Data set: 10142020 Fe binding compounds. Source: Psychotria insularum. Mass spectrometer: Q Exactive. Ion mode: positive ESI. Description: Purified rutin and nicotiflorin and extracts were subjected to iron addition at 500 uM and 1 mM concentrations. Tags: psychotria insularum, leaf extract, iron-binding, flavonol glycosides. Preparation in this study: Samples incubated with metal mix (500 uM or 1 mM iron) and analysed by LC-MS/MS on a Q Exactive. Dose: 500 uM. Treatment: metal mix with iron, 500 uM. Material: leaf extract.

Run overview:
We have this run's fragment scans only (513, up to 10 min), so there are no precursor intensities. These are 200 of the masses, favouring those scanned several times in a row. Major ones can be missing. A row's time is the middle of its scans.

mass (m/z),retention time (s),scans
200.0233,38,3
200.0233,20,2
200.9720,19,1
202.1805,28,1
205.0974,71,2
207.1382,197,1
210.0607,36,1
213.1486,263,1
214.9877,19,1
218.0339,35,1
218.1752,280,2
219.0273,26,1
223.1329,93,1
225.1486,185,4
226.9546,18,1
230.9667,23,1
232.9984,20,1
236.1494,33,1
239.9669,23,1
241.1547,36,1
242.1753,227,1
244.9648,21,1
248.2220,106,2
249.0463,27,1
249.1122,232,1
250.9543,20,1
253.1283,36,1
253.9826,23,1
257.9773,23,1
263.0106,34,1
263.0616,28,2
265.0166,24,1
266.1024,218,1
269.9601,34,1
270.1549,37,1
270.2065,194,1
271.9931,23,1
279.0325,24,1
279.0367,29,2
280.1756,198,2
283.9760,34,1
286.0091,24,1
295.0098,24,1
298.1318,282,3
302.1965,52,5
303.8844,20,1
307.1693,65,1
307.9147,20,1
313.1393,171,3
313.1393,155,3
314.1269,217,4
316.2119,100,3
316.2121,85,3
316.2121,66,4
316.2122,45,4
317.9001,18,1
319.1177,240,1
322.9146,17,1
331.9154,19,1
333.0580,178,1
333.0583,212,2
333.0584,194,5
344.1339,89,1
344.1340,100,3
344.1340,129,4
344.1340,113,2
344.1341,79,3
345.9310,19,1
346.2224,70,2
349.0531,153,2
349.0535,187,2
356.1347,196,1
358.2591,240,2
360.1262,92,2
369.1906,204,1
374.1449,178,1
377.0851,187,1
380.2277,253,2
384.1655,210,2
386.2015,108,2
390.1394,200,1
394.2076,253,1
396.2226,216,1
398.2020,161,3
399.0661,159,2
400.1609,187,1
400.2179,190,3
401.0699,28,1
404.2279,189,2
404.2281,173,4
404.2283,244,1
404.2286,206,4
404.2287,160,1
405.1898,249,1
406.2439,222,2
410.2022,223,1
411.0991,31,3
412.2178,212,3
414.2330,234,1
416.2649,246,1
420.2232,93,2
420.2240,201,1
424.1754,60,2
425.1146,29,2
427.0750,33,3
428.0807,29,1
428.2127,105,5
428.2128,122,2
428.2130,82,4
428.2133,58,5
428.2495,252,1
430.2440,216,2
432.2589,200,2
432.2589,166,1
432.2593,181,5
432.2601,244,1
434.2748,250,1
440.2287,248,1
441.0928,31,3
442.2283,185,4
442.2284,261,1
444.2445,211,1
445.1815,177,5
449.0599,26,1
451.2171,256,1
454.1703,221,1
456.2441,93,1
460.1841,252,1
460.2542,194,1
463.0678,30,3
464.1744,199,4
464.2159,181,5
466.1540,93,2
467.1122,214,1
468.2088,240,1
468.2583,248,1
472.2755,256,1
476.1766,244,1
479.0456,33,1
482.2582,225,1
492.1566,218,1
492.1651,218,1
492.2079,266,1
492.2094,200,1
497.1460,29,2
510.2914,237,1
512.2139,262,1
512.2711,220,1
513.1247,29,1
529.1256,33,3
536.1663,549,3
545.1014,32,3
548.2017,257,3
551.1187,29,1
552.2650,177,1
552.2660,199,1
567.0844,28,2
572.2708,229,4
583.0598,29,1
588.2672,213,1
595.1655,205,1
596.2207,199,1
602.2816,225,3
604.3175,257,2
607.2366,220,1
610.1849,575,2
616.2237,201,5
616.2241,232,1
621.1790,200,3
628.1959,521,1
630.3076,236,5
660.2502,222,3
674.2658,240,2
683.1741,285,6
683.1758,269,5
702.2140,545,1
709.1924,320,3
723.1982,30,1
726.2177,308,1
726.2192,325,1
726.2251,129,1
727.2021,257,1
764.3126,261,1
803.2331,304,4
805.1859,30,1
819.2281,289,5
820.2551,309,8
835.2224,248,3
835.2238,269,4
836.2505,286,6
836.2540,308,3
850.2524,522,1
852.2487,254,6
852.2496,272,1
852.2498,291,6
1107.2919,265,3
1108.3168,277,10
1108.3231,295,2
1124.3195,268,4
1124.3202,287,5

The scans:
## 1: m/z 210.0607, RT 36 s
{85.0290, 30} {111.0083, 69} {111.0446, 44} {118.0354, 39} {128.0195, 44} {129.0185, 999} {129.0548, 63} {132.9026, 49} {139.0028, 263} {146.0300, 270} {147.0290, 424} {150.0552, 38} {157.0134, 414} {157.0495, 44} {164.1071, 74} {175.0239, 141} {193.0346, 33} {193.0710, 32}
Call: Likely Citric acid, O=C(O)CC(O)(CC(=O)O)C(=O)O (C6H8O7, [M+NH4]+). Likely class: Carboxylic acids and derivatives.
Peak formulas, by exact mass: 175.0239 C6H7O6+ | 157.0134 C6H5O5+ | 147.0290 C5H7O5+ | 129.0185 C5H5O4+ | 111.0083 C5H3O3+
Candidates for C6H8O7 [M+NH4]+, with the chance of each: Citric acid, O=C(O)CC(O)(CC(=O)O)C(=O)O 0.89 | not listed 0.11

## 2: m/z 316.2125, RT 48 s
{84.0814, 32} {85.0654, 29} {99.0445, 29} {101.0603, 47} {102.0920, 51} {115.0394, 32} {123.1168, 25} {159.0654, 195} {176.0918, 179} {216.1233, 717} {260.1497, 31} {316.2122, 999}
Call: [M+H]+ of C16H29NO5; best candidate, uncertain: COC(=O)CCC(=O)OCCN1C(C)(C)CC(O)CC1(C)C.
Peak formulas, by exact mass: 316.2122 precursor | 260.1497 C12H22NO5+ | 216.1233 C10H18NO4+ | 176.0918 C7H14NO4+ | 159.0654 C7H11O4+ | 115.0394 C5H7O3+ | 102.0920 C5H12NO+ | 101.0603 C5H9O2+ | 99.0445 C5H7O2+ | 85.0654 C5H9O+ | 84.0814 C5H10N+
Candidates for C16H29NO5 [M+H]+, with the chance of each: COC(=O)CCC(=O)OCCN1C(C)(C)CC(O)CC1(C)C 0.66 | C=C(CC(=O)OC)OOCCN1C(C)(C)CC(O)CC1(C)C 0.06 | COC(=O)CCC(=O)OCCN1C(C)(C)CCC(O)C1(C)C 0.03 | not listed 0.25

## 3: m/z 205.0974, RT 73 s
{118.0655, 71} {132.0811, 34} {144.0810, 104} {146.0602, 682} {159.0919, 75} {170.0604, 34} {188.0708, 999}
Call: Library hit: Tryptophan; C11H12N2O2; [M+H]+; NC(Cc1c[nH]c2ccccc12)C(=O)O. Alternative with the same formula: O=C(O)CNCc1c[nH]c2ccccc12. Compound class: Indoles and derivatives.
Peak formulas, by exact mass: 188.0708 C11H10NO2+ | 170.0604 C11H8NO+ | 159.0919 C10H11N2+ | 146.0602 C9H8NO+ | 144.0810 C10H10N+ | 132.0811 C9H10N+ | 118.0655 C8H8N+

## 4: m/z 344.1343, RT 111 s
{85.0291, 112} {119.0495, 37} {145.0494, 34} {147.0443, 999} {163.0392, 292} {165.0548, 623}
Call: Tentatively Coumaroyl Hexoside, O=C(C=Cc1ccc(O)cc1)OC1OC(CO)C(O)C(O)C1O or a related isomer (C15H18O8, [M+NH4]+). Likely class: Cinnamic acids and derivatives.
Peak formulas, by exact mass: 165.0548 C9H9O3+ | 163.0392 C9H7O3+ | 147.0443 C9H7O2+ | 85.0291 C4H5O2+

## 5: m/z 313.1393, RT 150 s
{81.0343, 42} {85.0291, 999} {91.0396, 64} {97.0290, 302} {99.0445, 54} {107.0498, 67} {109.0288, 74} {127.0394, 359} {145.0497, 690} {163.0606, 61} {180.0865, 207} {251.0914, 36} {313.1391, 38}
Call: Likely Prulaurasin, N#CC(OC1OC(CO)C(O)C(O)C1O)c1ccccc1 or a close isomer (C14H17NO6, [M+NH4]+). Likely class: Organooxygen compounds.
Peak formulas, by exact mass: 313.1391 precursor | 180.0865 C6H14NO5+ | 163.0606 C6H11O5+ | 145.0497 C6H9O4+ | 127.0394 C6H7O3+ | 109.0288 C6H5O2+ | 107.0498 C7H7O+ | 99.0445 C5H7O2+ | 97.0290 C5H5O2+ | 91.0396 C3H7O3+ | 85.0291 C4H5O2+ | 81.0343 C5H5O+

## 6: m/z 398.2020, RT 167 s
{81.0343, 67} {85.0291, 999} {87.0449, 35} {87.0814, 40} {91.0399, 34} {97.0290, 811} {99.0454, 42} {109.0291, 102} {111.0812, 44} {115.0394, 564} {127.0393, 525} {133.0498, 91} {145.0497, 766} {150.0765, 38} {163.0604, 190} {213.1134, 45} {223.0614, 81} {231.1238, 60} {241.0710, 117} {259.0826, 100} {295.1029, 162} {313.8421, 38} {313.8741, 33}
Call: Tentatively C=C(C)CCOC1OC(COC2OCC(O)C(O)C2O)C(O)C(O)C1O or a related isomer (C16H28O10, [M+NH4]+). Likely class: Fatty Acyls.
Peak formulas, by exact mass: 295.1029 C11H19O9+ | 231.1238 C11H19O5+ | 213.1134 C11H17O4+ | 163.0604 C6H11O5+ | 145.0497 C6H9O4+ | 133.0498 C5H9O4+ | 127.0393 C6H7O3+ | 115.0394 C5H7O3+ | 111.0812 C7H11O+ | 109.0291 C6H5O2+ | 99.0454 C5H7O2+ | 97.0290 C5H5O2+ | 87.0814 C5H11O+ | 85.0291 C4H5O2+ | 81.0343 C5H5O+
Candidates for C16H28O10 [M+NH4]+, with the chance of each: C=C(C)CCOC1OC(COC2OCC(O)C(O)C2O)C(O)C(O)C1O 0.08 | C=C(C)CCOC1OC(COC2OC(CO)C(O)C2O)C(O)C(O)C1O 0.05 | CCC=CCOC1OC(COC2OCC(O)C(O)C2O)C(O)C(O)C1O 0.05 | not listed 0.82

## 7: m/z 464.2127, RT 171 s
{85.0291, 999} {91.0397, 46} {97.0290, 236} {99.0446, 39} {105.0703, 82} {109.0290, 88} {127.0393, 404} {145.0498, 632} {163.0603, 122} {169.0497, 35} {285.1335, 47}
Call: Ion C20H34NO11+, likely [M+NH4]+ of C20H30O11; structure open. Likely class: Organooxygen compounds.
Peak formulas, by exact mass: 285.1335 C14H21O6+ | 163.0603 C6H11O5+ | 145.0498 C6H9O4+ | 127.0393 C6H7O3+ | 109.0290 C6H5O2+ | 105.0703 C8H9+ | 97.0290 C5H5O2+ | 91.0397 C3H7O3+ | 85.0291 C4H5O2+
Candidates for C20H30O11 [M+NH4]+, with the chance of each: OCC1OC(OCC2OC(OCCc3ccccc3)C(O)C(O)C2O)C(O)C(O)C1O 0.13 | Phenethyl sophoroside, OCC1OC(OC2C(OCCc3ccccc3)OC(CO)C(O)C2O)C(O)C(O)C1O 0.07 | not listed 0.80

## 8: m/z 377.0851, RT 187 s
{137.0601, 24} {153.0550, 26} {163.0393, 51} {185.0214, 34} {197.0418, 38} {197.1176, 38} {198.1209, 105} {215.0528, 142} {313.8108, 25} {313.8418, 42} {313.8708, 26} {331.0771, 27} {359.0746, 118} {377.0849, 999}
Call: [M+Na]+ of C16H18O9: Chlorogenic Acid, O=C(C=Cc1ccc(O)c(O)c1)OC1CC(O)(C(=O)O)CC(O)C1O, or an isomer much like it. Likely class: Organooxygen compounds.
Peak formulas, by exact mass: 377.0849 precursor | 359.0746 C16H16NaO8+ | 215.0528 C7H12NaO6+ | 197.0418 C7H10NaO5+ | 185.0214 C9H6NaO3+ | 163.0393 C9H7O3+ | 153.0550 C8H9O3+ | 137.0601 C8H9O2+
Candidates for C16H18O9 [M+Na]+, with the chance of each: Chlorogenic Acid, O=C(C=Cc1ccc(O)c(O)c1)OC1CC(O)(C(=O)O)CC(O)C1O 0.34 | Cryptochlorogenic acid, O=C(C=Cc1ccc(O)c(O)c1)OC1C(O)CC(O)(C(=O)O)CC1O 0.08 | 1-Caffeoylquinic acid, O=C(C=Cc1ccc(O)c(O)c1)OC1(C(=O)O)CC(O)C(O)C(O)C1 0.07 | O=C(C=Cc1cccc(O)c1O)OC1CC(O)(C(=O)O)CC(O)C1O 0.04 | not listed 0.47

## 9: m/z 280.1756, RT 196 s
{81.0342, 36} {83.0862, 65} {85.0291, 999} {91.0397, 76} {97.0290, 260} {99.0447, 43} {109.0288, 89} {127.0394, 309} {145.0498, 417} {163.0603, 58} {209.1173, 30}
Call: Tentatively CCC=CCCOC1OC(CO)C(O)C(O)C1O or a related isomer (C12H22O6, [M+NH4]+).
Peak formulas, by exact mass: 163.0603 C6H11O5+ | 145.0498 C6H9O4+ | 127.0394 C6H7O3+ | 109.0288 C6H5O2+ | 99.0447 C5H7O2+ | 97.0290 C5H5O2+ | 91.0397 C3H7O3+ | 85.0291 C4H5O2+ | 83.0862 C6H11+

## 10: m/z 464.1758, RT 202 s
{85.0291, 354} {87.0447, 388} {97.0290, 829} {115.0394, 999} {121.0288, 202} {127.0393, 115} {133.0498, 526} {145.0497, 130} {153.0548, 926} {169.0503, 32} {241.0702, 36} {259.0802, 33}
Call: [M+NH4]+ of C19H26O12. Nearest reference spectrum Gaultherin, COC(=O)c1ccccc1OC1OC(COC2OCC(O)C(O)C2O)C(O)C(O)C1O; the fit is partial, so an isomer is as likely. (Organic oxygen compounds > Organooxygen compounds).
Peak formulas, by exact mass: 241.0702 C11H13O6+ | 153.0548 C8H9O3+ | 145.0497 C6H9O4+ | 133.0498 C5H9O4+ | 127.0393 C6H7O3+ | 121.0288 C7H5O2+ | 115.0394 C5H7O3+ | 97.0290 C5H5O2+ | 87.0447 C4H7O2+ | 85.0291 C4H5O2+

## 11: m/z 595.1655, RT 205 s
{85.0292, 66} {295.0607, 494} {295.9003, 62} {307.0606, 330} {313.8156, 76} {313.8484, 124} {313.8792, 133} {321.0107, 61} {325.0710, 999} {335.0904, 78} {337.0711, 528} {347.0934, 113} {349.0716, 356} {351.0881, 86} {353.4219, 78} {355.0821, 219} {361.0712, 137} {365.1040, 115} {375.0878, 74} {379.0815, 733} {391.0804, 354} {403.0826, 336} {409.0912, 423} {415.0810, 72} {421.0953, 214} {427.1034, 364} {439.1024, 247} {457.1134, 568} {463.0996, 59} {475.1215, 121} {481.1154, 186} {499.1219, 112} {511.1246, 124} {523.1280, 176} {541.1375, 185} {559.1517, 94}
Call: C27H30O15, seen as [M+H]+. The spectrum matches Vicenin 2, O=c1cc(-c2ccc(O)cc2)oc2c(C3OC(CO)C(O)C(O)C3O)c(O)c(C3OC(CO)C(O)C(O)C3O)c(O)c12 (MSI level 2). Alternative with the same formula: 5,7-dihydroxy-3-(4-hydroxyphenyl)-6,8-bis[3,4,5-trihydroxy-6-(hydroxymethyl)oxan-2-yl]chromen-4-one (O=c1c(-c2ccc(O)cc2)coc2c(C3OC(CO)C(O)C(O)C3O)c(O)c(C3OC(CO)C(O)C(O)C3O)c(O)c12). (Flavonoids).
Peak formulas, by exact mass: 541.1375 C27H25O12+ | 523.1280 C27H23O11+ | 511.1246 C26H23O11+ | 481.1154 C25H21O10+ | 457.1134 C23H21O10+ | 427.1034 C22H19O9+ | 365.1040 C21H17O6+ | 355.0821 C19H15O7+ | 337.0711 C19H13O6+ | 325.0710 C18H13O6+ | 307.0606 C18H11O5+ | 295.0607 C17H11O5+ | 85.0292 C4H5O2+

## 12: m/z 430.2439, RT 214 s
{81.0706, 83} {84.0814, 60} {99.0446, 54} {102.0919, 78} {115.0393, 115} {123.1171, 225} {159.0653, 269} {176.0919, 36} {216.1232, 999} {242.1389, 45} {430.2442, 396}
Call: Likely COC(=O)CCC(=O)OCCN1C(C)(C)CC(OC(=O)CCC(=O)OC)CC1(C)C (C21H35NO8, [M+H]+). Likely class: Carboxylic acids and derivatives.
Peak formulas, by exact mass: 430.2442 precursor | 242.1389 C12H20NO4+ | 216.1232 C10H18NO4+ | 159.0653 C7H11O4+ (piece *CCOC(=O)CCC(=O)OC) | 123.1171 C9H15+ | 115.0393 C5H7O3+ (piece *C(=O)CCC(=O)OC) | 102.0919 C5H12NO+ | 99.0446 C5H7O2+ | 84.0814 C5H10N+ tetrahydropyridinium (piperidine type) | 81.0706 C6H9+
Candidates for C21H35NO8 [M+H]+, with the chance of each: COC(=O)CCC(=O)OCCN1C(C)(C)CC(OC(=O)CCC(=O)OC)CC1(C)C 0.78 | not listed 0.22

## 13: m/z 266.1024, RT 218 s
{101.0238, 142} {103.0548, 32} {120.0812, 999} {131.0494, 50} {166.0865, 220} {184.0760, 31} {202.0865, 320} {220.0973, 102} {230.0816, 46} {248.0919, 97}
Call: Likely N-succinyl-phenylalanine, O=C(O)CCC(=O)NC(Cc1ccccc1)C(=O)O (C13H15NO5, [M+H]+). Likely class: Carboxylic acids and derivatives.
Peak formulas, by exact mass: 248.0919 C13H14NO4+ | 230.0816 C13H12NO3+ | 220.0973 C12H14NO3+ | 202.0865 C12H12NO2+ | 166.0865 C9H12NO2+ (piece *NC(Cc1ccccc1)C(=O)O) | 131.0494 C9H7O+ | 120.0812 C8H10N+ phenylalanine immonium | 101.0238 C4H5O3+ (piece *C(=O)CCC(=O)O)
Candidates for C13H15NO5 [M+H]+, with the chance of each: N-succinyl-phenylalanine, O=C(O)CCC(=O)NC(Cc1ccccc1)C(=O)O 0.74 | not listed 0.26

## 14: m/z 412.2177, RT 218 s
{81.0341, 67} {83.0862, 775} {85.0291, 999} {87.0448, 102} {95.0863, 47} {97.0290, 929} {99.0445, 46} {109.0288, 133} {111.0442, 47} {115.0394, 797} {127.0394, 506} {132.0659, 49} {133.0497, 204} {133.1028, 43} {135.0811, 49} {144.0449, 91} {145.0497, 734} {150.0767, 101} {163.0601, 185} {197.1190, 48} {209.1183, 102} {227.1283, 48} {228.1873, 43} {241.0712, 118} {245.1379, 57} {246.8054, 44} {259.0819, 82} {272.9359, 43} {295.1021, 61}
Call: Tentative: 3-Hexenylvicianoside (C17H30O10, [M+NH4]+), C1(O)C(O)COC(OCC2OC(OCCC=CCC)C(O)C(O)C2O)C1O, or a close isomer. (Lipids and lipid-like molecules > Fatty Acyls).
Peak formulas, by exact mass: 295.1021 C11H19O9+ | 245.1379 C12H21O5+ | 209.1183 C12H17O3+ | 197.1190 C11H17O3+ | 163.0601 C6H11O5+ | 150.0767 C5H12NO4+ | 145.0497 C6H9O4+ | 133.0497 C5H9O4+ | 127.0394 C6H7O3+ | 115.0394 C5H7O3+ | 109.0288 C6H5O2+ | 99.0445 C5H7O2+ | 97.0290 C5H5O2+ | 85.0291 C4H5O2+ | 83.0862 C6H11+

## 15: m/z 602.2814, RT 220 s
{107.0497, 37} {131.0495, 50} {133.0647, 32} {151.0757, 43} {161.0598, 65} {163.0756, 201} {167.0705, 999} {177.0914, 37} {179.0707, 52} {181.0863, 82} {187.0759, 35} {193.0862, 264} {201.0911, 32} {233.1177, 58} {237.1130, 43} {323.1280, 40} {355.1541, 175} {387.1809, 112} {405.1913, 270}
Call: Tentatively COc1cc(CC(CO)C(COC2OC(CO)C(O)C(O)C2O)Cc2cc(OC)c(O)c(OC)c2)cc(OC)c1O or a related isomer (C28H40O13, [M+NH4]+). Likely class: Lignan glycosides.
Peak formulas, by exact mass: 405.1913 C22H29O7+ | 323.1280 C20H19O4+ | 237.1130 C13H17O4+ | 233.1177 C14H17O3+ | 193.0862 C11H13O3+ | 181.0863 C10H13O3+ | 179.0707 C10H11O3+ | 167.0705 C9H11O3+ | 163.0756 C10H11O2+ | 161.0598 C10H9O2+ | 151.0757 C9H11O2+ | 131.0495 C9H7O+
Candidates for C28H40O13 [M+NH4]+, with the chance of each: COc1cc(CC(CO)C(COC2OC(CO)C(O)C(O)C2O)Cc2cc(OC)c(O)c(OC)c2)cc(OC)c1O 0.23 | COCC(Cc1cc(OC)c(O)c(OC)c1)C(COC1OC(CO)C(O)C(O)C1O)Cc1cc(O)c(O)c(OC)c1 0.04 | COc1cc(CC(CO)C(CO)Cc2cc(OC)c(OC3OC(CO)C(O)C(O)C3O)c(OC)c2)cc(OC)c1O 0.03 | not listed 0.70

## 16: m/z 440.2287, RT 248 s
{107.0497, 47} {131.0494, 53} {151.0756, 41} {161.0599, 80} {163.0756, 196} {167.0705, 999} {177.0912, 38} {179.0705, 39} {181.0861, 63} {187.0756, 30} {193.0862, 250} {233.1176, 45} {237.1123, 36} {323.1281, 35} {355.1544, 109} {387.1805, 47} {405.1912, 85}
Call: [M+NH4]+ of C22H30O8; best candidate, uncertain: 5,5'-Dimethoxysecoisolariciresinol, COc1cc(CC(CO)C(CO)Cc2cc(OC)c(O)c(OC)c2)cc(OC)c1O. Likely class: Dibenzylbutane lignans.
Peak formulas, by exact mass: 405.1912 C22H29O7+ | 387.1805 C22H27O6+ | 355.1544 C21H23O5+ | 233.1176 C14H17O3+ | 193.0862 C11H13O3+ | 181.0861 C10H13O3+ | 167.0705 C9H11O3+ | 163.0756 C10H11O2+ | 161.0599 C10H9O2+ | 151.0756 C9H11O2+ | 131.0494 C9H7O+ | 107.0497 C7H7O+
Candidates for C22H30O8 [M+NH4]+, with the chance of each: 5,5'-Dimethoxysecoisolariciresinol, COc1cc(CC(CO)C(CO)Cc2cc(OC)c(O)c(OC)c2)cc(OC)c1O 0.54 | not listed 0.46

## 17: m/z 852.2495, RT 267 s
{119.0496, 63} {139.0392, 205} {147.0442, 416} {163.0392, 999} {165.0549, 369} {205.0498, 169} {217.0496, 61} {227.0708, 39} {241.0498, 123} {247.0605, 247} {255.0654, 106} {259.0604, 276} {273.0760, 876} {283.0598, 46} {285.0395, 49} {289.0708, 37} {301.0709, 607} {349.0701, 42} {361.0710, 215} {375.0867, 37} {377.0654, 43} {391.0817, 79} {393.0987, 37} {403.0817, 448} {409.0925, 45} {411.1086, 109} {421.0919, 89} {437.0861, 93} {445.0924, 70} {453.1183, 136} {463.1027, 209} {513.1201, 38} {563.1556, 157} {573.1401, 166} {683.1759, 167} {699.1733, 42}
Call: Ion C45H42NO16+, likely [M+NH4]+ of C45H38O16; structure open. Likely class: Flavonoids.
Peak formulas, by exact mass: 699.1733 C37H31O14+ | 683.1759 C37H31O13+ | 573.1401 C31H25O11+ | 563.1556 C30H27O11+ | 463.1027 C25H19O9+ | 453.1183 C24H21O9+ | 445.0924 C25H17O8+ | 421.0919 C23H17O8+ | 411.1086 C22H19O8+ | 409.0925 C22H17O8+ | 403.0817 C23H15O7+ | 391.0817 C22H15O7+ | 377.0654 C21H13O7+ | 361.0710 C21H13O6+ | 349.0701 C20H13O6+ | 301.0709 C16H13O6+ | 285.0395 C15H9O6+ | 283.0598 C16H11O5+ | 273.0760 C15H13O5+ | 259.0604 C14H11O5+ | 255.0654 C15H11O4+ | 247.0605 C13H11O5+ | 241.0498 C14H9O4+ | 217.0496 C12H9O4+ | 205.0498 C11H9O4+ | 165.0549 C9H9O3+ | 163.0392 C9H7O3+ | 147.0442 C9H7O2+ | 139.0392 C7H7O3+ | 119.0496 C8H7O+
Candidates for C45H38O16 [M+NH4]+, with the chance of each: Fisetinidol-(4beta->8)-catechin-(6->4beta)-ent-fisetinidol, Oc1ccc2c(c1)OC(c1ccc(O)c(O)c1)C(O)C2c1c(O)c2c(c(C3c4ccc(O)cc4OC(c4ccc(O)c(O)c4)C3O)c1O)OC(c1ccc(O)c(O)c1)C(O)C2 0.19 | Oc1ccc(C2c3c(O)c(C4c5ccc(O)cc5OC(c5ccc(O)c(O)c5)C4O)c4c(c3OC(c3ccc(O)c(O)c3)C2O)CC(O)C(c2ccc(O)c(O)c2)O4)c(O)c1 0.10 | Oc1ccc(C2c3c4c(c(O)c(C5c6ccc(O)cc6OC(c6ccc(O)c(O)c6)C5O)c3OC(c3ccc(O)c(O)c3)C2O)CC(O)C(c2ccc(O)c(O)c2)O4)c(O)c1 0.03 | not listed 0.68

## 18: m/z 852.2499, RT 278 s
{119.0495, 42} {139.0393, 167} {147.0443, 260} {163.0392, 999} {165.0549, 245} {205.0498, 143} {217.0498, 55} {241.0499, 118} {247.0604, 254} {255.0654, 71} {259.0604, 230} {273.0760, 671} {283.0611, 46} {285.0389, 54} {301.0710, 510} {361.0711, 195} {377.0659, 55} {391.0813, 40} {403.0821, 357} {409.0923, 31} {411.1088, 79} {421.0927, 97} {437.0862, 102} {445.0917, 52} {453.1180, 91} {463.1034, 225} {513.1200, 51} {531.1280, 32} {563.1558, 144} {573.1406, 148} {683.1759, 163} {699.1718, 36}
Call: Ion C45H42NO16+, likely [M+NH4]+ of C45H38O16; structure open. Likely class: Flavonoids.
Peak formulas, by exact mass: 683.1759 C37H31O13+ | 573.1406 C31H25O11+ | 563.1558 C30H27O11+ | 513.1200 C29H21O9+ | 463.1034 C25H19O9+ | 453.1180 C24H21O9+ | 445.0917 C25H17O8+ | 421.0927 C23H17O8+ | 411.1088 C22H19O8+ | 403.0821 C23H15O7+ | 391.0813 C22H15O7+ | 377.0659 C21H13O7+ | 361.0711 C21H13O6+ | 301.0710 C16H13O6+ | 285.0389 C15H9O6+ | 283.0611 C16H11O5+ | 273.0760 C15H13O5+ | 259.0604 C14H11O5+ | 255.0654 C15H11O4+ | 247.0604 C13H11O5+ | 241.0499 C14H9O4+ | 217.0498 C12H9O4+ | 205.0498 C11H9O4+ | 165.0549 C9H9O3+ | 163.0392 C9H7O3+ | 147.0443 C9H7O2+ | 139.0393 C7H7O3+ | 119.0495 C8H7O+
Candidates for C45H38O16 [M+NH4]+, with the chance of each: Fisetinidol-(4beta->8)-catechin-(6->4beta)-ent-fisetinidol, Oc1ccc2c(c1)OC(c1ccc(O)c(O)c1)C(O)C2c1c(O)c2c(c(C3c4ccc(O)cc4OC(c4ccc(O)c(O)c4)C3O)c1O)OC(c1ccc(O)c(O)c1)C(O)C2 0.19 | Oc1ccc(C2c3c(O)c(C4c5ccc(O)cc5OC(c5ccc(O)c(O)c5)C4O)c4c(c3OC(c3ccc(O)c(O)c3)C2O)CC(O)C(c2ccc(O)c(O)c2)O4)c(O)c1 0.10 | Oc1ccc(C2c3c4c(c(O)c(C5c6ccc(O)cc6OC(c6ccc(O)c(O)c6)C5O)c3OC(c3ccc(O)c(O)c3)C2O)CC(O)C(c2ccc(O)c(O)c2)O4)c(O)c1 0.03 | not listed 0.68

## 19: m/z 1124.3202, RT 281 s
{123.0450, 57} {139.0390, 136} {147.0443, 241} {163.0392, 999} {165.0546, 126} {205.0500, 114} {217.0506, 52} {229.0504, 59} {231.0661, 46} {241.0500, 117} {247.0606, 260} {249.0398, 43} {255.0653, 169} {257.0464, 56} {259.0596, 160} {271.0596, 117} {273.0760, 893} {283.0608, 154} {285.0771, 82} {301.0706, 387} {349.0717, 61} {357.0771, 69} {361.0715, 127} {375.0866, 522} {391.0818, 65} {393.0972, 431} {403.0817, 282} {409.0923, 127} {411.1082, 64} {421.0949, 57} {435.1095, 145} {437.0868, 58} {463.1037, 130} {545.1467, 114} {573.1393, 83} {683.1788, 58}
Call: Ion C60H54NO21+, likely [M+NH4]+ of C60H50O21; structure open. Likely class: Flavonoids.
Peak formulas, by exact mass: 683.1788 C37H31O13+ | 463.1037 C25H19O9+ | 437.0868 C23H17O9+ | 435.1095 C24H19O8+ | 421.0949 C23H17O8+ | 411.1082 C22H19O8+ | 409.0923 C22H17O8+ | 403.0817 C23H15O7+ | 393.0972 C22H17O7+ | 391.0818 C22H15O7+ | 375.0866 C22H15O6+ | 361.0715 C21H13O6+ | 357.0771 C22H13O5+ | 349.0717 C20H13O6+ | 301.0706 C16H13O6+ | 285.0771 C16H13O5+ | 283.0608 C16H11O5+ | 273.0760 C15H13O5+ | 257.0464 C14H9O5+ | 255.0653 C15H11O4+ | 249.0398 C12H9O6+ | 247.0606 C13H11O5+ | 241.0500 C14H9O4+ | 231.0661 C13H11O4+ | 229.0504 C13H9O4+ | 217.0506 C12H9O4+ | 205.0500 C11H9O4+ | 165.0546 C9H9O3+ | 163.0392 C9H7O3+ | 147.0443 C9H7O2+ | 139.0390 C7H7O3+ | 123.0450 C7H7O2+
Candidates for C60H50O21 [M+NH4]+, with the chance of each: Oc1ccc2c(c1)OC(c1ccc(O)c(O)c1)C(O)C2c1cc2c(cc1O)OC(c1ccc(O)c(O)c1)C(O)C2c1c(O)c(C2c3ccc(O)cc3OC(c3ccc(O)c(O)c3)C2O)c(O)c2c1OC(c1ccc(O)c(O)c1)C(O)C2 0.14 | Oc1ccc2c(c1)OC(c1ccc(O)c(O)c1)C(O)C2c1cc2c(cc1O)OC(c1ccc(O)c(O)c1)C(O)C2c1cc2c(cc1O)OC(c1ccc(O)c(O)c1)C(O)C2c1c(O)cc2c(c1O)CC(O)C(c1ccc(O)c(O)c1)O2 0.07 | Oc1ccc2c(c1)OC(c1ccc(O)c(O)c1)C(O)C2c1cc2c(cc1O)OC(c1ccc(O)c(O)c1)C(O)C2c1c(O)c2c(c(C3c4ccc(O)cc4OC(c4ccc(O)c(O)c4)C3O)c1O)OC(c1ccc(O)c(O)c1)C(O)C2 0.04 | not listed 0.75

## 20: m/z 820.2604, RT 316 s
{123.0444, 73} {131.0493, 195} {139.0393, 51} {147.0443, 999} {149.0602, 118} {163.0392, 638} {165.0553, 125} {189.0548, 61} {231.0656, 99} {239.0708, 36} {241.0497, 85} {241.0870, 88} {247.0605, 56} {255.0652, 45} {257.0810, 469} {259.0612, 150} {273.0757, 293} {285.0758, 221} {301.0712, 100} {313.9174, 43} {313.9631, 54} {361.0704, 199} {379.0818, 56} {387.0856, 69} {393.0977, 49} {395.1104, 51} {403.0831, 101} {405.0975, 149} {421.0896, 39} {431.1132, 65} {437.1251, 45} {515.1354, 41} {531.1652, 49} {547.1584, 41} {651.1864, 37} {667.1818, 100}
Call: Ion C45H42NO14+, likely [M+NH4]+ of C45H38O14; structure open.
Peak formulas, by exact mass: 667.1818 C37H31O12+ | 547.1584 C37H23O5+ | 531.1652 C30H27O9+ | 515.1354 C29H23O9+ | 437.1251 C24H21O8+ | 431.1132 C25H19O7+ | 405.0975 C23H17O7+ | 403.0831 C23H15O7+ | 395.1104 C29H15O2+ | 393.0977 C22H17O7+ | 387.0856 C23H15O6+ | 379.0818 C21H15O7+ | 361.0704 C21H13O6+ | 313.9631 C6H4NO14+ | 301.0712 C16H13O6+ | 285.0758 C16H13O5+ | 273.0757 C15H13O5+ | 259.0612 C14H11O5+ | 257.0810 C15H13O4+ | 255.0652 C15H11O4+ | 247.0605 C13H11O5+ | 241.0870 C15H13O3+ | 241.0497 C14H9O4+ | 231.0656 C13H11O4+ | 189.0548 C11H9O3+ | 165.0553 C9H9O3+ | 163.0392 C9H7O3+ | 149.0602 C9H9O2+ | 147.0443 C9H7O2+ | 139.0393 C7H7O3+ | 131.0493 C9H7O+ | 123.0444 C7H7O2+

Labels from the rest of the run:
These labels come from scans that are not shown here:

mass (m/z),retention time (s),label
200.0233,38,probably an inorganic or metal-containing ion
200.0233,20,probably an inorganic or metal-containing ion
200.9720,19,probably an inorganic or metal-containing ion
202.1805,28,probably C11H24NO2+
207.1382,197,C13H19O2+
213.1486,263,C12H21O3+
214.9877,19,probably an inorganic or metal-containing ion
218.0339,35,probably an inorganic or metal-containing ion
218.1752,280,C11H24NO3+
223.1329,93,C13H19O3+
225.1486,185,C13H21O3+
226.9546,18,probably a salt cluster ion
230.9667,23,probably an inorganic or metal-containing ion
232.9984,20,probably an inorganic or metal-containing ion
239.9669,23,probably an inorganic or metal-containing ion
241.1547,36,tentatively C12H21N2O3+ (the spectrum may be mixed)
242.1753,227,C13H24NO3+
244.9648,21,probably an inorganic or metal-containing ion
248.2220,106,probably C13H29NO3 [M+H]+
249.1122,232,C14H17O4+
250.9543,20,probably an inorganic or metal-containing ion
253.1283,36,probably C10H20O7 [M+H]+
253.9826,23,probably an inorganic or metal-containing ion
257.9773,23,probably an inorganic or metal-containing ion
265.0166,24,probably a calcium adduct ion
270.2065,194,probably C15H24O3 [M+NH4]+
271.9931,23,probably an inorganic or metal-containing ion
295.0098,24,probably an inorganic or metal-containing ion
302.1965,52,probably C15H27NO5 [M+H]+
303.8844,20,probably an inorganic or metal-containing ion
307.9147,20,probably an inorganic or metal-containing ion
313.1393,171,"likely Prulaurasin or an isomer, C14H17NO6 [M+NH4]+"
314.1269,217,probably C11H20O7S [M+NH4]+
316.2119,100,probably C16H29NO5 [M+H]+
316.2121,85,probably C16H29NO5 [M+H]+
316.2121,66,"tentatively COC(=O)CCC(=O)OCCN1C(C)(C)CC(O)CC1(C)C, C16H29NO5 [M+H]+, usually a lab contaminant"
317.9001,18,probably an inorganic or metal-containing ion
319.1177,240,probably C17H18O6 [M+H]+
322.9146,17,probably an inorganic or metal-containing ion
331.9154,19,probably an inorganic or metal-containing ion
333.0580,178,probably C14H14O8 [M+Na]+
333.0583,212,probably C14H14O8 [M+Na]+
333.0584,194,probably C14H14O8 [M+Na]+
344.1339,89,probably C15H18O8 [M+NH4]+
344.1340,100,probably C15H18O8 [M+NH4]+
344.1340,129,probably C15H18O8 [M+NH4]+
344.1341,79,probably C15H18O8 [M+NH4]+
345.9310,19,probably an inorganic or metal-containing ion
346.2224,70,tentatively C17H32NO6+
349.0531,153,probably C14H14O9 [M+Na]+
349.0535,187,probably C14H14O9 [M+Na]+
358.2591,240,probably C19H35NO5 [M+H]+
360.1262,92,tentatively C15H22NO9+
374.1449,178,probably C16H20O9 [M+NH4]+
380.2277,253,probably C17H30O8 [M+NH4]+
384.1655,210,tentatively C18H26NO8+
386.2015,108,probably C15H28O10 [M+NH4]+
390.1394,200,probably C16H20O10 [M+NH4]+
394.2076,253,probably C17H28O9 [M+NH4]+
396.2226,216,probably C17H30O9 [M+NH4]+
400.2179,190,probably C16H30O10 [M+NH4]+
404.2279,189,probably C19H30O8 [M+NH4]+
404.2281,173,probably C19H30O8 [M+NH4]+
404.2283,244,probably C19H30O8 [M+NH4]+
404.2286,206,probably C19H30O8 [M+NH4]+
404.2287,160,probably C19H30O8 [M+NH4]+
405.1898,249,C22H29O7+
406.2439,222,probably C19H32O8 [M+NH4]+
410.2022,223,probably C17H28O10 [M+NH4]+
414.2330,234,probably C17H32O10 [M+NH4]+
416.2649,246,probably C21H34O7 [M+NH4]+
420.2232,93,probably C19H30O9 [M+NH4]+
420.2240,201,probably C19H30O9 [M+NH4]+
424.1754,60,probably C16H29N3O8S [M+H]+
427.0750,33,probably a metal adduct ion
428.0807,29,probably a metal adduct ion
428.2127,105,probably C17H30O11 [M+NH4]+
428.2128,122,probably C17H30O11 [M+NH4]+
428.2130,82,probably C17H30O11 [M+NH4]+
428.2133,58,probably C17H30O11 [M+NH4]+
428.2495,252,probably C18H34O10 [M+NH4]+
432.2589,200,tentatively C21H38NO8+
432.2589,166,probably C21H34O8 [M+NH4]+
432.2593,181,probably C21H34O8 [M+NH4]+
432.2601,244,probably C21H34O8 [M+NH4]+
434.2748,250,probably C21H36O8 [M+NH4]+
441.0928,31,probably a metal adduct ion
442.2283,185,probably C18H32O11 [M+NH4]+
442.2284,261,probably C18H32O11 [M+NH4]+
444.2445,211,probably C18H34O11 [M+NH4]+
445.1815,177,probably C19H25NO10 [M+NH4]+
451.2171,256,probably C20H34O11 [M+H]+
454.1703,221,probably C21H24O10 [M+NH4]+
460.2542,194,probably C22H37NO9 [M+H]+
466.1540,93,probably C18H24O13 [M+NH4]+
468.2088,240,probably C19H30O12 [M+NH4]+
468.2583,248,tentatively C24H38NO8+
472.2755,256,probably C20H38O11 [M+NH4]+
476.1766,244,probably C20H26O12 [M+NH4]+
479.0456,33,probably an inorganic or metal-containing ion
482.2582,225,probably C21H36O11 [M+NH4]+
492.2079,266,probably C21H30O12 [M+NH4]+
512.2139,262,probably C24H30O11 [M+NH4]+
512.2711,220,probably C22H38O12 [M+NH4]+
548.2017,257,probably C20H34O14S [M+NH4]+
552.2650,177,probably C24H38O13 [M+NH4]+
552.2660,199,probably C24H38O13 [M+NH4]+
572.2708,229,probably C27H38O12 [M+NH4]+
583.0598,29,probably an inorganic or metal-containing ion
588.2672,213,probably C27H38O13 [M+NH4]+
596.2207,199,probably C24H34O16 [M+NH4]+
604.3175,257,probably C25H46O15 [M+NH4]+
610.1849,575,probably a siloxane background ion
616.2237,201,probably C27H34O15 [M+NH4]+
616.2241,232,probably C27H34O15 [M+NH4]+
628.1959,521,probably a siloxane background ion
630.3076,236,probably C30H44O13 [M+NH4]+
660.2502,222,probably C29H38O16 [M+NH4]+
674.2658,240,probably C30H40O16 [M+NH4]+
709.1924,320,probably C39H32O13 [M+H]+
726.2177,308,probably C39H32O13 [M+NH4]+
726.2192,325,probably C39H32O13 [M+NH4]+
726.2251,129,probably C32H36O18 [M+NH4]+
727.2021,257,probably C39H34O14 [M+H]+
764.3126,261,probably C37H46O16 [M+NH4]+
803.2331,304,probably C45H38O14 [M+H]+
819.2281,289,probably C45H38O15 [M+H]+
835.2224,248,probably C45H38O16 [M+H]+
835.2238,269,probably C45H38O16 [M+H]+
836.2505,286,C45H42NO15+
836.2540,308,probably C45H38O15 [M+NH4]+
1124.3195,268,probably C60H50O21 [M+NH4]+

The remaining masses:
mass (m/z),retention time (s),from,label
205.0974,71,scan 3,"putatively Tryptophan or an isomer, C11H12N2O2 [M+H]+"
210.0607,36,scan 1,"likely Citric acid, C6H8O7 [M+NH4]+"
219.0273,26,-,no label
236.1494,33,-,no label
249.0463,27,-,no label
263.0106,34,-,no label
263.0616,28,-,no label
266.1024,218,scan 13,"likely N-succinyl-phenylalanine, C13H15NO5 [M+H]+"
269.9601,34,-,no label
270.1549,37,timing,probably [M+NH4]+ of the molecule that gives 253.1283 (C10H20O7)
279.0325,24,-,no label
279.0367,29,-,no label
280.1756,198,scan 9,"tentatively CCC=CCCOC1OC(CO)C(O)C(O)C1O or an isomer, C12H22O6 [M+NH4]+"
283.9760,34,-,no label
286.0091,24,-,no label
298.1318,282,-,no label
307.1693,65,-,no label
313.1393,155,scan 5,"likely Prulaurasin or an isomer, C14H17NO6 [M+NH4]+"
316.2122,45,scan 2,"tentatively COC(=O)CCC(=O)OCCN1C(C)(C)CC(O)CC1(C)C, C16H29NO5 [M+H]+, usually a lab contaminant"
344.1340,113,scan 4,"tentatively Coumaroyl Hexoside or an isomer, C15H18O8 [M+NH4]+"
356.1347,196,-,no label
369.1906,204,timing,probably [M+H-H2O]+ of the molecule that gives 404.2286 (C19H30O8)
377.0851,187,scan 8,"Chlorogenic Acid or an isomer, C16H18O9 [M+Na]+"
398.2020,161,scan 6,"tentatively C=C(C)CCOC1OC(COC2OCC(O)C(O)C2O)C(O)C(O)C1O or an isomer, C16H28O10 [M+NH4]+"
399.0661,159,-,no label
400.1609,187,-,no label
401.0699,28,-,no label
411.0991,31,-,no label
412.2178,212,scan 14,"tentatively 3-Hexenylvicianoside or an isomer, C17H30O10 [M+NH4]+"
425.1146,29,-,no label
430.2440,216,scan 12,"likely COC(=O)CCC(=O)OCCN1C(C)(C)CC(OC(=O)CCC(=O)OC)CC1(C)C, C21H35NO8 [M+H]+, usually a lab contaminant"
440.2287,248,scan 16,"tentatively 5,5'-Dimethoxysecoisolariciresinol, C22H30O8 [M+NH4]+"
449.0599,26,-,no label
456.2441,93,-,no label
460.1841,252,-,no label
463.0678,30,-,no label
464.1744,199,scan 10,"tentatively Gaultherin or an isomer, C19H26O12 [M+NH4]+"
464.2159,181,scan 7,probably C20H30O11 [M+NH4]+
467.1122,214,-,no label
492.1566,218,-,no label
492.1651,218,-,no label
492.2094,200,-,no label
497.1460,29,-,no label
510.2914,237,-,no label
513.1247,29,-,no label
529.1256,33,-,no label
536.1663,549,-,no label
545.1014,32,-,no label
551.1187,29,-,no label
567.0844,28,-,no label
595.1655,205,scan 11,"putatively Vicenin 2 or an isomer, C27H30O15 [M+H]+"
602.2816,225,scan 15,"tentatively COc1cc(CC(CO)C(COC2OC(CO)C(O)C(O)C2O)Cc2cc(OC)c(O)c(OC)c2)cc(OC)c1O or an isomer, C28H40O13 [M+NH4]+"
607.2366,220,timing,probably [M+Na]+ of the molecule that gives 602.2816 (C28H40O13)
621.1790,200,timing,probably [M+Na]+ of the molecule that gives 616.2237 (C27H34O15)
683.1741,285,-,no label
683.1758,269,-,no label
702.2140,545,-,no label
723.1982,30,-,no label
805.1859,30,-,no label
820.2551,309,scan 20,probably C45H38O14 [M+NH4]+
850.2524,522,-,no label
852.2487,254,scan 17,probably C45H38O16 [M+NH4]+
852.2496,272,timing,probably [M+NH4]+ of the molecule that gives 835.2238 (C45H38O16)
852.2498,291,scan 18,probably C45H38O16 [M+NH4]+
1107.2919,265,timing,probably [M+H]+ of the molecule that gives 1124.3195 (C60H50O21)
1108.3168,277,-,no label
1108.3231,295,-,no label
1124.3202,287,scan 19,probably C60H50O21 [M+NH4]+

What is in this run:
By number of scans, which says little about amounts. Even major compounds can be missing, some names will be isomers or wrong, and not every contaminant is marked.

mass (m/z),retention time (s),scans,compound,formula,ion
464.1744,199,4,tentatively Gaultherin or an isomer,C19H26O12,[M+NH4]+
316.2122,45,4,"tentatively COC(=O)CCC(=O)OCCN1C(C)(C)CC(O)CC1(C)C, usually a lab contaminant",C16H29NO5,[M+H]+
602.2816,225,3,tentatively COc1cc(CC(CO)C(COC2OC(CO)C(O)C(O)C2O)Cc2cc(OC)c(O)c(OC)c2)cc(OC)c1O or an isomer,C28H40O13,[M+NH4]+
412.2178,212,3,tentatively 3-Hexenylvicianoside or an isomer,C17H30O10,[M+NH4]+
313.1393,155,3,likely Prulaurasin or an isomer,C14H17NO6,[M+NH4]+
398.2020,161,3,tentatively C=C(C)CCOC1OC(COC2OCC(O)C(O)C2O)C(O)C(O)C1O or an isomer,C16H28O10,[M+NH4]+
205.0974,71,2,putatively Tryptophan or an isomer,C11H12N2O2,[M+H]+
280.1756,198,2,tentatively CCC=CCCOC1OC(CO)C(O)C(O)C1O or an isomer,C12H22O6,[M+NH4]+
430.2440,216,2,"likely COC(=O)CCC(=O)OCCN1C(C)(C)CC(OC(=O)CCC(=O)OC)CC1(C)C, usually a lab contaminant",C21H35NO8,[M+H]+
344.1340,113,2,tentatively Coumaroyl Hexoside or an isomer,C15H18O8,[M+NH4]+
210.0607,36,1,likely Citric acid,C6H8O7,[M+NH4]+
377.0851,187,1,Chlorogenic Acid or an isomer,C16H18O9,[M+Na]+
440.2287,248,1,"tentatively 5,5'-Dimethoxysecoisolariciresinol",C22H30O8,[M+NH4]+
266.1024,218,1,likely N-succinyl-phenylalanine,C13H15NO5,[M+H]+
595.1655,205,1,putatively Vicenin 2 or an isomer,C27H30O15,[M+H]+